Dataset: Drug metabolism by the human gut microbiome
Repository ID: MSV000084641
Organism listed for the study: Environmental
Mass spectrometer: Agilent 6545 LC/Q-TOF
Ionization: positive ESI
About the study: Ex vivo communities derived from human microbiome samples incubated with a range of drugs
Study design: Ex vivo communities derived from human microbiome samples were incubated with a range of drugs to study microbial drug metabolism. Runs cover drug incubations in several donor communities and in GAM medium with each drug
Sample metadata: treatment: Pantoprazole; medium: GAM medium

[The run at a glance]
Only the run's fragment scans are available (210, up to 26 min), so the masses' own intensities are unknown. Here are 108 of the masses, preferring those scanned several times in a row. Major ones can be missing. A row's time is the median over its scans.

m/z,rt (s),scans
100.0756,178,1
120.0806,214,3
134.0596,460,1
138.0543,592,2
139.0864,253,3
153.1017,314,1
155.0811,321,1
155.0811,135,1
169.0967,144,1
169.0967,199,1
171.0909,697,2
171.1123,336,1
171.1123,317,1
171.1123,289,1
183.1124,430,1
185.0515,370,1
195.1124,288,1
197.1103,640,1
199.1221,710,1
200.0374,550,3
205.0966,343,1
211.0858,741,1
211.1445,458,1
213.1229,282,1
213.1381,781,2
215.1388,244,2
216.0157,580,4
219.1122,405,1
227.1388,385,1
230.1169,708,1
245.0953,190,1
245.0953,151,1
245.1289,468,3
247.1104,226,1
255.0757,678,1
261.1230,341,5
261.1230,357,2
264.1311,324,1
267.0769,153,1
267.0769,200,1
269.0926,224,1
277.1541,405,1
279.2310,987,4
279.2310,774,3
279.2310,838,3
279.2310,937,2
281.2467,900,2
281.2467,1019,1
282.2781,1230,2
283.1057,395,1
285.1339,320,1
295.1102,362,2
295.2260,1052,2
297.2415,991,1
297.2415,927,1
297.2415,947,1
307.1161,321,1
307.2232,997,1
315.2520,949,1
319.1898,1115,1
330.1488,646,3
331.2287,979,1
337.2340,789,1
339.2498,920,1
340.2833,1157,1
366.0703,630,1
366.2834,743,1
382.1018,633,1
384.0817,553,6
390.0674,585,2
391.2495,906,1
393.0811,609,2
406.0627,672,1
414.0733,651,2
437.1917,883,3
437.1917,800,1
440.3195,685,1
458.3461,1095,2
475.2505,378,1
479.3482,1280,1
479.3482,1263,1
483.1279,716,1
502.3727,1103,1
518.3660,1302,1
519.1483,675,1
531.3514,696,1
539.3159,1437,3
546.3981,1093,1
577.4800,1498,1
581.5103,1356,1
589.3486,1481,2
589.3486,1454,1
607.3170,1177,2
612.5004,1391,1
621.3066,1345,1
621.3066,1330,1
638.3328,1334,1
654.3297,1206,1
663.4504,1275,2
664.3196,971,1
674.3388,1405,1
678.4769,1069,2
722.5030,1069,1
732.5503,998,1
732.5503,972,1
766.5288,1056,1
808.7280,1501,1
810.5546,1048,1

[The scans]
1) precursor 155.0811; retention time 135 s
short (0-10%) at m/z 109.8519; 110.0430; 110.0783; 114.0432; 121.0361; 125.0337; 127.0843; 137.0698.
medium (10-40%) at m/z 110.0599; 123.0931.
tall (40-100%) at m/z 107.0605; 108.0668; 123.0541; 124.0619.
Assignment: Tentatively 5-(methoxymethyl)-2-methyl-1-oxidopyrazin-1-ium, COCc1c[n+]([O-])c(C)cn1 (C7H10N2O2, [M+H]+). (p = 0.54).
Fragment ions: m/z 137.0698 C7H9N2O+ (H2O lost) | m/z 123.0541 C6H7N2O+ (CH4O lost) | m/z 110.0599 C6H8NO+ (CH3NO lost) | m/z 107.0605 C6H7N2+ (CH4O2 lost)
Chance of each structure for C7H10N2O2 [M+H]+: 5-(methoxymethyl)-2-methyl-1-oxidopyrazin-1-ium, COCc1c[n+]([O-])c(C)cn1, p=0.54 | other, p=0.46

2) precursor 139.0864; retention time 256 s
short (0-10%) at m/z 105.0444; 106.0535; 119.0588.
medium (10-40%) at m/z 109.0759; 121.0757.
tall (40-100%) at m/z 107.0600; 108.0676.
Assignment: Ion C7H11N2O+, likely [M+H]+ of C7H10N2O; structure open. (p = 0.98).
Fragment ions: m/z 121.0757 C7H9N2+ (H2O lost) | m/z 109.0759 C6H9N2+ (CH2O lost) | m/z 107.0600 C6H7N2+ (CH4O lost) | m/z 105.0444 C6H5N2+
Chance of each structure for C7H10N2O [M+H]+: 2-(3-methylpyrazin-2-yl)ethanol, Cc1nccnc1CCO, p=0.09 | 4-(1H-imidazol-5-yl)but-3-en-1-ol, OCCC=Cc1cnc[nH]1, p=0.04 | 2-pyrazin-2-ylpropan-1-ol, CC(CO)c1cnccn1, p=0.04 | other, p=0.83

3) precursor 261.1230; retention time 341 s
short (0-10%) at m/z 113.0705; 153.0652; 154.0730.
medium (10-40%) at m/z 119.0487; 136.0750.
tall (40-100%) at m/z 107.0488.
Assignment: Level 3: C14H16N2O3 | [M+H]+ | cyclo(tyrosyl-prolyl) or isomer | C1CCN2C(=O)C(Cc3ccc(O)cc3)NC(=O)C12.
Fragment ions: m/z 153.0652 C7H9N2O2+ (C7H8O lost) | m/z 136.0750 C8H10NO+ (C6H7NO2 lost) | m/z 119.0487 C8H7O+ (C6H10N2O2 lost) | m/z 113.0705 C5H9N2O+ (C9H8O2 lost) | m/z 107.0488 C7H7O+ (C7H10N2O2 lost)

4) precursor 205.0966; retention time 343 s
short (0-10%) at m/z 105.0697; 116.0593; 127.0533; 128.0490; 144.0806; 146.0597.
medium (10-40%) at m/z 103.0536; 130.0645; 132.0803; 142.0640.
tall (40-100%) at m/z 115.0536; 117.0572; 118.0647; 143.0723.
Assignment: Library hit: Tryptophan; C11H12N2O2; [M+H]+; NC(Cc1c[nH]c2ccccc12)C(=O)O.
Fragment ions: m/z 146.0597 C9H8NO+ (C2H5NO lost) | m/z 144.0806 C10H10N+ (CH3NO2 lost) | m/z 142.0640 C10H8N+ (CH5NO2 lost) | m/z 132.0803 C9H10N+ (*Cc1c[nH]c2ccccc12) | m/z 130.0645 C9H8N+ indolylmethyl (quinolinium) | m/z 128.0490 C9H6N+ (C2H7NO2 lost) | m/z 127.0533 C10H7+ (CH6N2O2 lost) | m/z 118.0647 C8H8N+ (*c1c[nH]c2ccccc12) | m/z 115.0536 C9H7+ (C2H6N2O2 lost) | m/z 105.0697 C8H9+ (C3H4N2O2 lost) | m/z 103.0536 C8H7+ (C3H6N2O2 lost)

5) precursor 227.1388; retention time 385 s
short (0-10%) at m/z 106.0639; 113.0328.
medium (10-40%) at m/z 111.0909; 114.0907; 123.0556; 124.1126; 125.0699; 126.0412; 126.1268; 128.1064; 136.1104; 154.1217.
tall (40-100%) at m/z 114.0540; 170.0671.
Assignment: [M+H]+ of C11H18N2O3; a weak lead is cyclo(L-Leu-L-4-Hyp), CC(C)CC1NC(=O)C2CC(O)CN2C1=O or something close to it. (p = 0.50).
Fragment ions: m/z 154.1217 C9H16NO+ (C2H3NO2 lost) | m/z 136.1104 C9H14N+ (C2H5NO3 lost) | m/z 128.1064 C7H14NO+ (C4H5NO2 lost) | m/z 126.1268 C8H16N+ (C3H3NO3 lost) | m/z 125.0699 C6H9N2O+ (C5H10O2 lost) | m/z 124.1126 C8H14N+ (C3H5NO3 lost) | m/z 123.0556 C6H7N2O+ (C5H12O2 lost) | m/z 114.0907 C6H12NO+ (C5H7NO2 lost) | m/z 114.0540 C5H8NO2+ (C6H11NO lost) | m/z 113.0328 C4H5N2O2+ (C7H14O lost) | m/z 111.0909 C6H11N2+ (C5H8O3 lost) | m/z 106.0639 C7H8N+ (C4H11NO3 lost)
Chance of each structure for C11H18N2O3 [M+H]+: cyclo(L-Leu-L-4-Hyp), CC(C)CC1NC(=O)C2CC(O)CN2C1=O, p=0.09 | CC(C)CC1NC(=O)C2C(O)CCN2C1=O, p=0.05 | other, p=0.86

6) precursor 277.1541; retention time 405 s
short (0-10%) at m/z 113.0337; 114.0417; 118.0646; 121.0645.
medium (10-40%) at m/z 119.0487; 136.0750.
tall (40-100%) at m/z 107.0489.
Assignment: C15H20N2O3, [M+H]+: Cyclo(Tyr-Leu) or an isomer (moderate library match). CC(C)CC1NC(=O)C(Cc2ccc(O)cc2)NC1=O.
Fragment ions: m/z 136.0750 C8H10NO+ (C7H11NO2 lost) | m/z 121.0645 C8H9O+ (C7H12N2O2 lost) | m/z 119.0487 C8H7O+ (C7H14N2O2 lost) | m/z 118.0646 C8H8N+ (C7H13NO3 lost) | m/z 113.0337 C4H5N2O2+ (C11H16O lost) | m/z 107.0489 C7H7O+ (C8H14N2O2 lost)

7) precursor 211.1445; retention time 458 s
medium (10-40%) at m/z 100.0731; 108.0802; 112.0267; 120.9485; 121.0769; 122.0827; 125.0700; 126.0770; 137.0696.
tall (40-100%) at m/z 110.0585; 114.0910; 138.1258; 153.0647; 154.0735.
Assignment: [M+H]+ of C11H18N2O2; a weak lead is Cyclo(proline-leucine), CC(C)CC1NC(=O)C2CCCN2C1=O or something close to it. (p = 0.69). Class: Carboxylic acids and derivatives.
Fragment ions: m/z 153.0647 C7H9N2O2+ (C4H10 lost) | m/z 138.1258 C9H16N+ (C2H3NO2 lost) | m/z 137.0696 C7H9N2O+ (C4H10O lost) | m/z 125.0700 C6H9N2O+ (C5H10O lost) | m/z 121.0769 C7H9N2+ (C4H10O2 lost) | m/z 114.0910 C6H12NO+ (C5H7NO lost) | m/z 110.0585 C6H8NO+ (C5H11NO lost) | m/z 108.0802 C7H10N+ (C4H9NO2 lost)

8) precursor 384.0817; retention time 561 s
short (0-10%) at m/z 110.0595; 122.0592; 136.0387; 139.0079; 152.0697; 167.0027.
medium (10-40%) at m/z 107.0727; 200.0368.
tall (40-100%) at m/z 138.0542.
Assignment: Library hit: Pantoprazole; C16H15F2N3O4S; [M+H]+; COc1ccnc(C[S+]([O-])c2nc3ccc(OC(F)F)cc3[nH]2)c1OC. A positional isomer or stereoisomer could give the same spectrum.
Fragment ions: m/z 152.0697 C8H10NO2+ (*Cc1nccc(OC)c1OC) | m/z 122.0592 C7H8NO+

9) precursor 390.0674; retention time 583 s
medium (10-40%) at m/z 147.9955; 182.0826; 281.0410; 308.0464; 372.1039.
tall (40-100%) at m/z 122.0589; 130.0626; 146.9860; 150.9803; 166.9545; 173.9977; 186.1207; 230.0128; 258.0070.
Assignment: [M+Na]+ of C16H15F2N3O3S, probably Pantoprazole sulfide, COc1ccnc(CSc2nc3ccc(OC(F)F)cc3[nH]2)c1OC. (p = 0.71). Class: Benzimidazoles. This ion alone may not settle the call.
Fragment ions: m/z 230.0128 C9H3F2N3NaO+ (C7H12O2S lost) | m/z 122.0589 C7H8NO+

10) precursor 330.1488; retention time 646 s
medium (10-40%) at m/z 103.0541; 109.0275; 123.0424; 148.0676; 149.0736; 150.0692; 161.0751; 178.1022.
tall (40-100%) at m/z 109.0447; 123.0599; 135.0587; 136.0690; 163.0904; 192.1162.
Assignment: [M+H]+ of C19H20FNO3, probably Paroxetine, Fc1ccc(C2CCNCC2COc2ccc3c(c2)OCO3)cc1. (p = 0.78).
Fragment ions: m/z 192.1162 C12H15FN+ (*CC1CNCCC1c1ccc(F)cc1) | m/z 178.1022 C11H13FN+ (*C1CNCCC1c1ccc(F)cc1) | m/z 163.0904 C11H12F+ (C8H9NO3 lost) | m/z 161.0751 C11H10F+ (C8H11NO3 lost) | m/z 135.0587 C9H8F+ (C10H13NO3 lost) | m/z 123.0599 C8H8F+ | m/z 123.0424 C7H7O2+ (*c1ccc2c(c1)OCO2) | m/z 109.0447 C7H6F+ fluorobenzyl | m/z 109.0275 C6H5O2+
Chance of each structure for C19H20FNO3 [M+H]+: Paroxetine, Fc1ccc(C2CCNCC2COc2ccc3c(c2)OCO3)cc1, p=0.78 | Fc1ccc(C2CCNCC2COc2ccc3cc2OCO3)cc1, p=0.06 | other, p=0.16

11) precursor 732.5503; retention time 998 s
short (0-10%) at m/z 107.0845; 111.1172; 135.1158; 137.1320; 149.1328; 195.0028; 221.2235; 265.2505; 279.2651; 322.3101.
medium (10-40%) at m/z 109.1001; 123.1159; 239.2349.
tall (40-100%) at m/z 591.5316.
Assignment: [M+H]+ of PE 35:1, C40H78NO8P (rule-based lipid annotation). Only the total of carbons and double bonds is known.
Fragment ions: m/z 591.5316 C38H71O4+ (C2H8NO4P lost) | m/z 322.3101 C21H40NO+ | m/z 279.2651 C19H35O+ | m/z 265.2505 C18H33O+ | m/z 239.2349 C16H31O+ | m/z 149.1328 C11H17+ | m/z 137.1320 C10H17+ | m/z 135.1158 C10H15+ | m/z 123.1159 C9H15+ | m/z 111.1172 C8H15+ | m/z 109.1001 C8H13+ | m/z 107.0845 C8H11+

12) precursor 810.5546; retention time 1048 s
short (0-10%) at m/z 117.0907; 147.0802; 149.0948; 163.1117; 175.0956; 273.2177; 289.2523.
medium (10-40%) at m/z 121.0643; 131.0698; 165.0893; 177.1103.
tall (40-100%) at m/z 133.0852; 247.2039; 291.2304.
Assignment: [M+NH4]+ of C41H76O14; a weak lead is CCCCCCCCCc1ccc(OCCOCCOCCOCCOCCOCCOCCOCCOCCOCCOCCOCCOCCO)cc1 or something close to it. (p = 0.53).
Fragment ions: m/z 291.2304 C19H31O2+ | m/z 289.2523 C20H33O+ | m/z 247.2039 C17H27O+ | m/z 177.1103 C8H17O4+ | m/z 175.0956 C8H15O4+ | m/z 165.0893 C10H13O2+ | m/z 163.1117 C11H15O+ | m/z 149.0948 C10H13O+ | m/z 147.0802 C10H11O+ | m/z 133.0852 C6H13O3+ | m/z 131.0698 C6H11O3+ | m/z 121.0643 C8H9O+ | m/z 117.0907 C6H13O2+
Chance of each structure for C41H76O14 [M+NH4]+: CCCCCCCCCc1ccc(OCCOCCOCCOCCOCCOCCOCCOCCOCCOCCOCCOCCOCCO)cc1, p=0.38 | CCC(C)CCC(CC)c1ccc(OCCOCCOCCOCCOCCOCCOCCOCCOCCOCCOCCOCCOCCO)cc1, p=0.06 | CCCCCCC(C)(C)c1ccc(OCCOCCOCCOCCOCCOCCOCCOCCOCCOCCOCCOCCOCCO)cc1, p=0.05 | CCCCCC(C)(CC)c1ccc(OCCOCCOCCOCCOCCOCCOCCOCCOCCOCCOCCOCCOCCO)cc1, p=0.04 | other, p=0.47

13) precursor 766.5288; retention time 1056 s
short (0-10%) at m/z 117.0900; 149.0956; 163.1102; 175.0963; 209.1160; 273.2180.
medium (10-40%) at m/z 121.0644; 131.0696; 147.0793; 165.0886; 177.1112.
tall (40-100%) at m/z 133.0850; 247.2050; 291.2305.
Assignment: [M+NH4]+ of C39H72O13; a weak lead is CCCCCCCCCc1ccc(OCCOCCOCCOCCOCCOCCOCCOCCOCCOCCOCCOCCO)cc1 or something close to it. (p = 0.53). Class: Phenol ethers.
Fragment ions: m/z 291.2305 C19H31O2+ | m/z 273.2180 C19H29O+ | m/z 247.2050 C17H27O+ | m/z 209.1160 C12H17O3+ | m/z 177.1112 C8H17O4+ | m/z 175.0963 C8H15O4+ | m/z 163.1102 C11H15O+ | m/z 149.0956 C10H13O+ | m/z 147.0793 C10H11O+ | m/z 133.0850 C6H13O3+ | m/z 131.0696 C6H11O3+ | m/z 121.0644 C8H9O+ | m/z 117.0900 C6H13O2+
Chance of each structure for C39H72O13 [M+NH4]+: CCCCCCCCCc1ccc(OCCOCCOCCOCCOCCOCCOCCOCCOCCOCCOCCOCCO)cc1, p=0.36 | CCC(C)CCC(CC)c1ccc(OCCOCCOCCOCCOCCOCCOCCOCCOCCOCCOCCOCCO)cc1, p=0.04 | CCCCCCC(C)(C)c1ccc(OCCOCCOCCOCCOCCOCCOCCOCCOCCOCCOCCOCCO)cc1, p=0.03 | other, p=0.57

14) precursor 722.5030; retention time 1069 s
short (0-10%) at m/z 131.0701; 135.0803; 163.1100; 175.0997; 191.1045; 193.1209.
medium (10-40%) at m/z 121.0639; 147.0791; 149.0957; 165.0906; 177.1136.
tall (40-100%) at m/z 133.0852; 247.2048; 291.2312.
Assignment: [M+NH4]+ of C37H68O12; a weak lead is CCCCCCCCCc1ccc(OCCOCCOCCOCCOCCOCCOCCOCCOCCOCCOCCO)cc1 or something close to it. (p = 0.53).
Fragment ions: m/z 291.2312 C19H31O2+ | m/z 247.2048 C17H27O+ | m/z 191.1045 C12H15O2+ | m/z 165.0906 C10H13O2+ | m/z 163.1100 C11H15O+ | m/z 149.0957 C10H13O+ | m/z 147.0791 C10H11O+ | m/z 135.0803 C9H11O+ | m/z 133.0852 C6H13O3+ | m/z 121.0639 C8H9O+
Chance of each structure for C37H68O12 [M+NH4]+: CCCCCCCCCc1ccc(OCCOCCOCCOCCOCCOCCOCCOCCOCCOCCOCCO)cc1, p=0.39 | CCCCCCC(C)(C)c1ccc(OCCOCCOCCOCCOCCOCCOCCOCCOCCOCCOCCO)cc1, p=0.05 | CCC(C)CCC(CC)c1ccc(OCCOCCOCCOCCOCCOCCOCCOCCOCCOCCOCCO)cc1, p=0.05 | CCCCCC(C)(CC)c1ccc(OCCOCCOCCOCCOCCOCCOCCOCCOCCOCCOCCO)cc1, p=0.04 | other, p=0.47

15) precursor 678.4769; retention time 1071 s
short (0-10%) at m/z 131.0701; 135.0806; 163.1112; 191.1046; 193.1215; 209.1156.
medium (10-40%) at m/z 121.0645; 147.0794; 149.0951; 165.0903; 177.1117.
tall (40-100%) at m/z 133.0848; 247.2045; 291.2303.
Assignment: [M+NH4]+ of C35H64O11; a weak lead is CCCCCCCCCc1ccc(OCCOCCOCCOCCOCCOCCOCCOCCOCCOCCO)cc1 or something close to it. A better scan would help confirm this. (p = 0.52).
Fragment ions: m/z 291.2303 C19H31O2+ | m/z 247.2045 C17H27O+ | m/z 177.1117 C8H17O4+ | m/z 165.0903 C10H13O2+ | m/z 163.1112 C11H15O+ | m/z 149.0951 C10H13O+ | m/z 147.0794 C10H11O+ | m/z 135.0806 C9H11O+ | m/z 133.0848 C6H13O3+ | m/z 131.0701 C6H11O3+ | m/z 121.0645 C8H9O+
Chance of each structure for C35H64O11 [M+NH4]+: CCCCCCCCCc1ccc(OCCOCCOCCOCCOCCOCCOCCOCCOCCOCCO)cc1, p=0.27 | CC(C)CC(C)CC(C)c1ccc(OCCOCCOCCOCCOCCOCCOCCOCCOCCOCCO)cc1, p=0.05 | CCC(C)CCC(CC)c1ccc(OCCOCCOCCOCCOCCOCCOCCOCCOCCOCCO)cc1, p=0.05 | CCCCCCC(C)(C)c1ccc(OCCOCCOCCOCCOCCOCCOCCOCCOCCOCCO)cc1, p=0.03 | other, p=0.60

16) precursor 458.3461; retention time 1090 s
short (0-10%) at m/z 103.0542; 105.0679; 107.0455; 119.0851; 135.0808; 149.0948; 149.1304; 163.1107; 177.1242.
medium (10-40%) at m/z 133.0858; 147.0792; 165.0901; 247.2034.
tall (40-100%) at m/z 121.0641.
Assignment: Tentatively CCCCCCCCCc1ccc(OCCOCCOCCOCCOCCO)cc1 (C25H44O6, [M+NH4]+). (p = 0.64).
Fragment ions: m/z 247.2034 C17H27O+ | m/z 165.0901 C10H13O2+ | m/z 147.0792 C10H11O+ | m/z 135.0808 C9H11O+ | m/z 121.0641 C8H9O+ | m/z 119.0851 C9H11+
Chance of each structure for C25H44O6 [M+NH4]+: CCCCCCCCCc1ccc(OCCOCCOCCOCCOCCO)cc1, p=0.64 | other, p=0.36

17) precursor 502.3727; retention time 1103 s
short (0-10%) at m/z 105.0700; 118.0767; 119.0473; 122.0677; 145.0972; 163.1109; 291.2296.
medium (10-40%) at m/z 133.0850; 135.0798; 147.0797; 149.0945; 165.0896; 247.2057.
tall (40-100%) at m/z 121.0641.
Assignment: Tentatively CCCCCCCCCc1ccc(OCCOCCOCCOCCOCCOCCO)cc1 (C27H48O7, [M+NH4]+). (p = 0.63). Class: Phenol ethers.
Fragment ions: m/z 247.2057 C17H27O+ | m/z 165.0896 C10H13O2+ | m/z 163.1109 C11H15O+ | m/z 149.0945 C10H13O+ | m/z 147.0797 C10H11O+ | m/z 135.0798 C9H11O+ | m/z 121.0641 C8H9O+ | m/z 119.0473 C8H7O+ | m/z 105.0700 C8H9+
Chance of each structure for C27H48O7 [M+NH4]+: CCCCCCCCCc1ccc(OCCOCCOCCOCCOCCOCCO)cc1, p=0.63 | other, p=0.37

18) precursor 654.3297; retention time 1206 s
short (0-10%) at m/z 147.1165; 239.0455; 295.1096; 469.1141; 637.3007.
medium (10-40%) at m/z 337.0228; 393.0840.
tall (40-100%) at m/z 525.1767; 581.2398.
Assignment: [M+NH4]+ of C33H50O8P2, probably CC(C)(C)c1ccc(OP2(=O)OCC3(CO2)COP(=O)(Oc2ccc(C(C)(C)C)cc2C(C)(C)C)OC3)c(C(C)(C)C)c1. (p = 0.72). Class: Organic phosphoric acids and derivatives.
Fragment ions: m/z 637.3007 C33H51O8P2+ (NH3 lost) | m/z 581.2398 C29H43O8P2+ (C4H11N lost) | m/z 525.1767 C25H35O8P2+ (C8H19N lost) | m/z 469.1141 C21H27O8P2+ (C12H27N lost) | m/z 393.0840 C15H23O8P2+ | m/z 147.1165 C11H15+
Chance of each structure for C33H50O8P2 [M+NH4]+: CC(C)(C)c1ccc(OP2(=O)OCC3(CO2)COP(=O)(Oc2ccc(C(C)(C)C)cc2C(C)(C)C)OC3)c(C(C)(C)C)c1, p=0.72 | other, p=0.28

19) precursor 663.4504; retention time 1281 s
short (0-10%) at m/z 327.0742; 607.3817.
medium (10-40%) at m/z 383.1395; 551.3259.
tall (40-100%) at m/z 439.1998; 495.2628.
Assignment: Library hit: Tris(2,4-di-tert-butylphenyl)phosphate; C42H63O4P; [M+H]+; CC(C)(C)c1ccc(OP(=O)(Oc2ccc(C(C)(C)C)cc2C(C)(C)C)Oc2ccc(C(C)(C)C)cc2C(C)(C)C)c(C(C)(C)C)c1.
Fragment ions: m/z 551.3259 C34H48O4P+ (C8H16 lost) | m/z 495.2628 C30H40O4P+ (C12H24 lost) | m/z 439.1998 C26H32O4P+ | m/z 383.1395 C22H24O4P+

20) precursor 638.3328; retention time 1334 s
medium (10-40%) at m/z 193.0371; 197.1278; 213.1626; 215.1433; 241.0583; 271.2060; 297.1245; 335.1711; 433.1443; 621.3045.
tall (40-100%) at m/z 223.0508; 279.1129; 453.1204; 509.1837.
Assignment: Tentatively CC(C)(C)c1ccc(OP2OCC3(CO2)COP(=O)(Oc2ccc(C(C)(C)C)cc2C(C)(C)C)OC3)c(C(C)(C)C)c1 (C33H50O7P2, [M+NH4]+). (p = 0.52).
Fragment ions: m/z 621.3045 C33H51O7P2+ (NH3 lost) | m/z 509.1837 C25H35O7P2+ (C8H19N lost) | m/z 453.1204 C21H27O7P2+ (C12H27N lost) | m/z 271.2060 C19H27O+ | m/z 223.0508 C11H12O3P+ | m/z 215.1433 C15H19O+ | m/z 213.1626 C16H21+ | m/z 197.1278 C8H22O3P+ | m/z 193.0371 C3H15O5P2+
Chance of each structure for C33H50O7P2 [M+NH4]+: CC(C)(C)c1ccc(OP2OCC3(CO2)COP(=O)(Oc2ccc(C(C)(C)C)cc2C(C)(C)C)OC3)c(C(C)(C)C)c1, p=0.52 | other, p=0.48

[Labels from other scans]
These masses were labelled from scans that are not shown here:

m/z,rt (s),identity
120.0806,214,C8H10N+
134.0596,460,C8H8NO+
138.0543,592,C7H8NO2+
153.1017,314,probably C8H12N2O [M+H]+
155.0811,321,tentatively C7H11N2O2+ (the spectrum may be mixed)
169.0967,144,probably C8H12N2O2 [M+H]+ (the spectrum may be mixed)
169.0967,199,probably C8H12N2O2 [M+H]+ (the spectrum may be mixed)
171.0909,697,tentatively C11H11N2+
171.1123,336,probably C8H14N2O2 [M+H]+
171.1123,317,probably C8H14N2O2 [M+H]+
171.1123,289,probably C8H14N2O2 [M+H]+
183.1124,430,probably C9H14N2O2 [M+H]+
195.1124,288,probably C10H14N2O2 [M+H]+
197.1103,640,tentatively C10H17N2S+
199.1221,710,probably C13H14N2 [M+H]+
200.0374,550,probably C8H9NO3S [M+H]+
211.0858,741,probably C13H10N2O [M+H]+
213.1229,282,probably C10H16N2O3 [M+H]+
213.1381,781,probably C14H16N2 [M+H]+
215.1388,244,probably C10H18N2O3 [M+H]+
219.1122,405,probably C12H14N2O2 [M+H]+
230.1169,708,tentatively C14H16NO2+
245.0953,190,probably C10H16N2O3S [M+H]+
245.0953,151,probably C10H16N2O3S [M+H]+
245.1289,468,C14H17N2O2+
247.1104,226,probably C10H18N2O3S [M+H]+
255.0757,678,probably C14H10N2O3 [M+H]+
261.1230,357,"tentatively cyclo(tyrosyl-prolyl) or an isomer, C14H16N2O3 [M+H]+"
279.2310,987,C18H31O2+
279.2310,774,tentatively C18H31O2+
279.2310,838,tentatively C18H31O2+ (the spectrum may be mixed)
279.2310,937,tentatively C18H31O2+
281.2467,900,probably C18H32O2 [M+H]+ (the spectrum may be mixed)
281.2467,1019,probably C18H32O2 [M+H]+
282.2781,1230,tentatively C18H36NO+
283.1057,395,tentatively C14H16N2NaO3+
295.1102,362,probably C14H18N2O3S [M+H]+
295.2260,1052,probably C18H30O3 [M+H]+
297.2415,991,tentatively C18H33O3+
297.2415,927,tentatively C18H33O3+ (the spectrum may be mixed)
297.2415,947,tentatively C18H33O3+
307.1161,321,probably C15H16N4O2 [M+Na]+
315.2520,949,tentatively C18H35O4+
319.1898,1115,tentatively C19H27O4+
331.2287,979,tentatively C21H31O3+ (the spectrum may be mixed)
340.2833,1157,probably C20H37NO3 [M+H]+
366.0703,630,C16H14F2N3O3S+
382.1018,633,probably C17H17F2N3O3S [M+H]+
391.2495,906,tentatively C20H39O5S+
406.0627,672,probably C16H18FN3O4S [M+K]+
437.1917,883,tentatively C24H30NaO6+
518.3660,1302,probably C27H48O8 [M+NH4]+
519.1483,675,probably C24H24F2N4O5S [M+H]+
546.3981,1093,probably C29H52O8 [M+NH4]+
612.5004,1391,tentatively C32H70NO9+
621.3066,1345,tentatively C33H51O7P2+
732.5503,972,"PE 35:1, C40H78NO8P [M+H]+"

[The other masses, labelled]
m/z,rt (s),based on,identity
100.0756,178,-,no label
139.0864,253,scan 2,probably C7H10N2O [M+H]+
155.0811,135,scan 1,"tentatively 5-(methoxymethyl)-2-methyl-1-oxidopyrazin-1-ium, C7H10N2O2 [M+H]+"
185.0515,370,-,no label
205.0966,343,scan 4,"putatively Tryptophan, C11H12N2O2 [M+H]+"
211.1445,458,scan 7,"tentatively Cyclo(proline-leucine) or an isomer, C11H18N2O2 [M+H]+"
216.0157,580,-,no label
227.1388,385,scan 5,"tentatively cyclo(L-Leu-L-4-Hyp) or an isomer, C11H18N2O3 [M+H]+"
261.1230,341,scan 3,"tentatively cyclo(tyrosyl-prolyl) or an isomer, C14H16N2O3 [M+H]+"
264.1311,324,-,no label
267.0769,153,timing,probably [M+Na]+ of the molecule that gives 245.0953 (C10H16N2O3S)
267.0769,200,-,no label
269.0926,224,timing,probably [M+Na]+ of the molecule that gives 247.1104 (C10H18N2O3S)
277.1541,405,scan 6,"tentatively Cyclo(Tyr-Leu) or an isomer, C15H20N2O3 [M+H]+"
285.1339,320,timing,probably [M+H]+ of the molecule that gives 307.1161 (C15H16N4O2)
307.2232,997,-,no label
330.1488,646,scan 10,"likely Paroxetine, C19H20FNO3 [M+H]+"
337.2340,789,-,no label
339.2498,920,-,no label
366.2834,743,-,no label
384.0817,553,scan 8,"putatively Pantoprazole, C16H15F2N3O4S [M+H]+"
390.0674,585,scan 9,"likely Pantoprazole sulfide, C16H15F2N3O3S [M+Na]+"
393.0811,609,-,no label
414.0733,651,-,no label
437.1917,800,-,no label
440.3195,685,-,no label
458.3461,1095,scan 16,"tentatively CCCCCCCCCc1ccc(OCCOCCOCCOCCOCCO)cc1, C25H44O6 [M+NH4]+, usually a lab contaminant"
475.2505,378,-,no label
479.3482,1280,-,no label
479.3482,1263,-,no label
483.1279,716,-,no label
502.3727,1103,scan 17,"tentatively CCCCCCCCCc1ccc(OCCOCCOCCOCCOCCOCCO)cc1, C27H48O7 [M+NH4]+, usually a lab contaminant"
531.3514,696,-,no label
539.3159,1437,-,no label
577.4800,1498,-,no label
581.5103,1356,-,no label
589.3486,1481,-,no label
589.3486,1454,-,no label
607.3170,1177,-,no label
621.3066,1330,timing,"probably [M+H]+ of the molecule that gives 638.3328 (C33H50O7P2), usually a lab contaminant"
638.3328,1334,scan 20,"tentatively CC(C)(C)c1ccc(OP2OCC3(CO2)COP(=O)(Oc2ccc(C(C)(C)C)cc2C(C)(C)C)OC3)c(C(C)(C)C)c1, C33H50O7P2 [M+NH4]+, usually a lab contaminant"
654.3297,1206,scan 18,"likely CC(C)(C)c1ccc(OP2(=O)OCC3(CO2)COP(=O)(Oc2ccc(C(C)(C)C)cc2C(C)(C)C)OC3)c(C(C)(C)C)c1, C33H50O8P2 [M+NH4]+, usually a lab contaminant"
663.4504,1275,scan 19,"putatively Tris(2,4-di-tert-butylphenyl)phosphate, C42H63O4P [M+H]+, usually a lab contaminant"
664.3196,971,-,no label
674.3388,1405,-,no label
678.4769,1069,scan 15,"tentatively CCCCCCCCCc1ccc(OCCOCCOCCOCCOCCOCCOCCOCCOCCOCCO)cc1 or an isomer, C35H64O11 [M+NH4]+, usually a lab contaminant"
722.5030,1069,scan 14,"tentatively CCCCCCCCCc1ccc(OCCOCCOCCOCCOCCOCCOCCOCCOCCOCCOCCO)cc1 or an isomer, C37H68O12 [M+NH4]+, usually a lab contaminant"
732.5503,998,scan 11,"PE 35:1, C40H78NO8P [M+H]+"
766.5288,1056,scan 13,"tentatively CCCCCCCCCc1ccc(OCCOCCOCCOCCOCCOCCOCCOCCOCCOCCOCCOCCO)cc1 or an isomer, C39H72O13 [M+NH4]+, usually a lab contaminant"
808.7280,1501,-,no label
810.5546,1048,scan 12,"tentatively CCCCCCCCCc1ccc(OCCOCCOCCOCCOCCOCCOCCOCCOCCOCCOCCOCCOCCO)cc1 or an isomer, C41H76O14 [M+NH4]+, usually a lab contaminant"

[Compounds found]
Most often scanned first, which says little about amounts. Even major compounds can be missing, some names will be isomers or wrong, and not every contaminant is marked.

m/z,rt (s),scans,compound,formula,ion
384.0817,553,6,putatively Pantoprazole,C16H15F2N3O4S,[M+H]+
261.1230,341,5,tentatively cyclo(tyrosyl-prolyl) or an isomer,C14H16N2O3,[M+H]+
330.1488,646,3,likely Paroxetine,C19H20FNO3,[M+H]+
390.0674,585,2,likely Pantoprazole sulfide,C16H15F2N3O3S,[M+Na]+
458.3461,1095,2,"tentatively CCCCCCCCCc1ccc(OCCOCCOCCOCCOCCO)cc1, usually a lab contaminant",C25H44O6,[M+NH4]+
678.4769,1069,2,"tentatively CCCCCCCCCc1ccc(OCCOCCOCCOCCOCCOCCOCCOCCOCCOCCO)cc1 or an isomer, usually a lab contaminant",C35H64O11,[M+NH4]+
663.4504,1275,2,"putatively Tris(2,4-di-tert-butylphenyl)phosphate, usually a lab contaminant",C42H63O4P,[M+H]+
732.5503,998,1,PE 35:1,C40H78NO8P,[M+H]+
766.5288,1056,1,"tentatively CCCCCCCCCc1ccc(OCCOCCOCCOCCOCCOCCOCCOCCOCCOCCOCCOCCO)cc1 or an isomer, usually a lab contaminant",C39H72O13,[M+NH4]+
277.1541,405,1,tentatively Cyclo(Tyr-Leu) or an isomer,C15H20N2O3,[M+H]+
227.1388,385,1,tentatively cyclo(L-Leu-L-4-Hyp) or an isomer,C11H18N2O3,[M+H]+
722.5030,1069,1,"tentatively CCCCCCCCCc1ccc(OCCOCCOCCOCCOCCOCCOCCOCCOCCOCCOCCO)cc1 or an isomer, usually a lab contaminant",C37H68O12,[M+NH4]+
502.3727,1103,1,"tentatively CCCCCCCCCc1ccc(OCCOCCOCCOCCOCCOCCO)cc1, usually a lab contaminant",C27H48O7,[M+NH4]+
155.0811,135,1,tentatively 5-(methoxymethyl)-2-methyl-1-oxidopyrazin-1-ium,C7H10N2O2,[M+H]+
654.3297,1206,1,"likely CC(C)(C)c1ccc(OP2(=O)OCC3(CO2)COP(=O)(Oc2ccc(C(C)(C)C)cc2C(C)(C)C)OC3)c(C(C)(C)C)c1, usually a lab contaminant",C33H50O8P2,[M+NH4]+
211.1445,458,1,tentatively Cyclo(proline-leucine) or an isomer,C11H18N2O2,[M+H]+
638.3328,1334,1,"tentatively CC(C)(C)c1ccc(OP2OCC3(CO2)COP(=O)(Oc2ccc(C(C)(C)C)cc2C(C)(C)C)OC3)c(C(C)(C)C)c1, usually a lab contaminant",C33H50O7P2,[M+NH4]+
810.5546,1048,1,"tentatively CCCCCCCCCc1ccc(OCCOCCOCCOCCOCCOCCOCCOCCOCCOCCOCCOCCOCCO)cc1 or an isomer, usually a lab contaminant",C41H76O14,[M+NH4]+
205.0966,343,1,putatively Tryptophan,C11H12N2O2,[M+H]+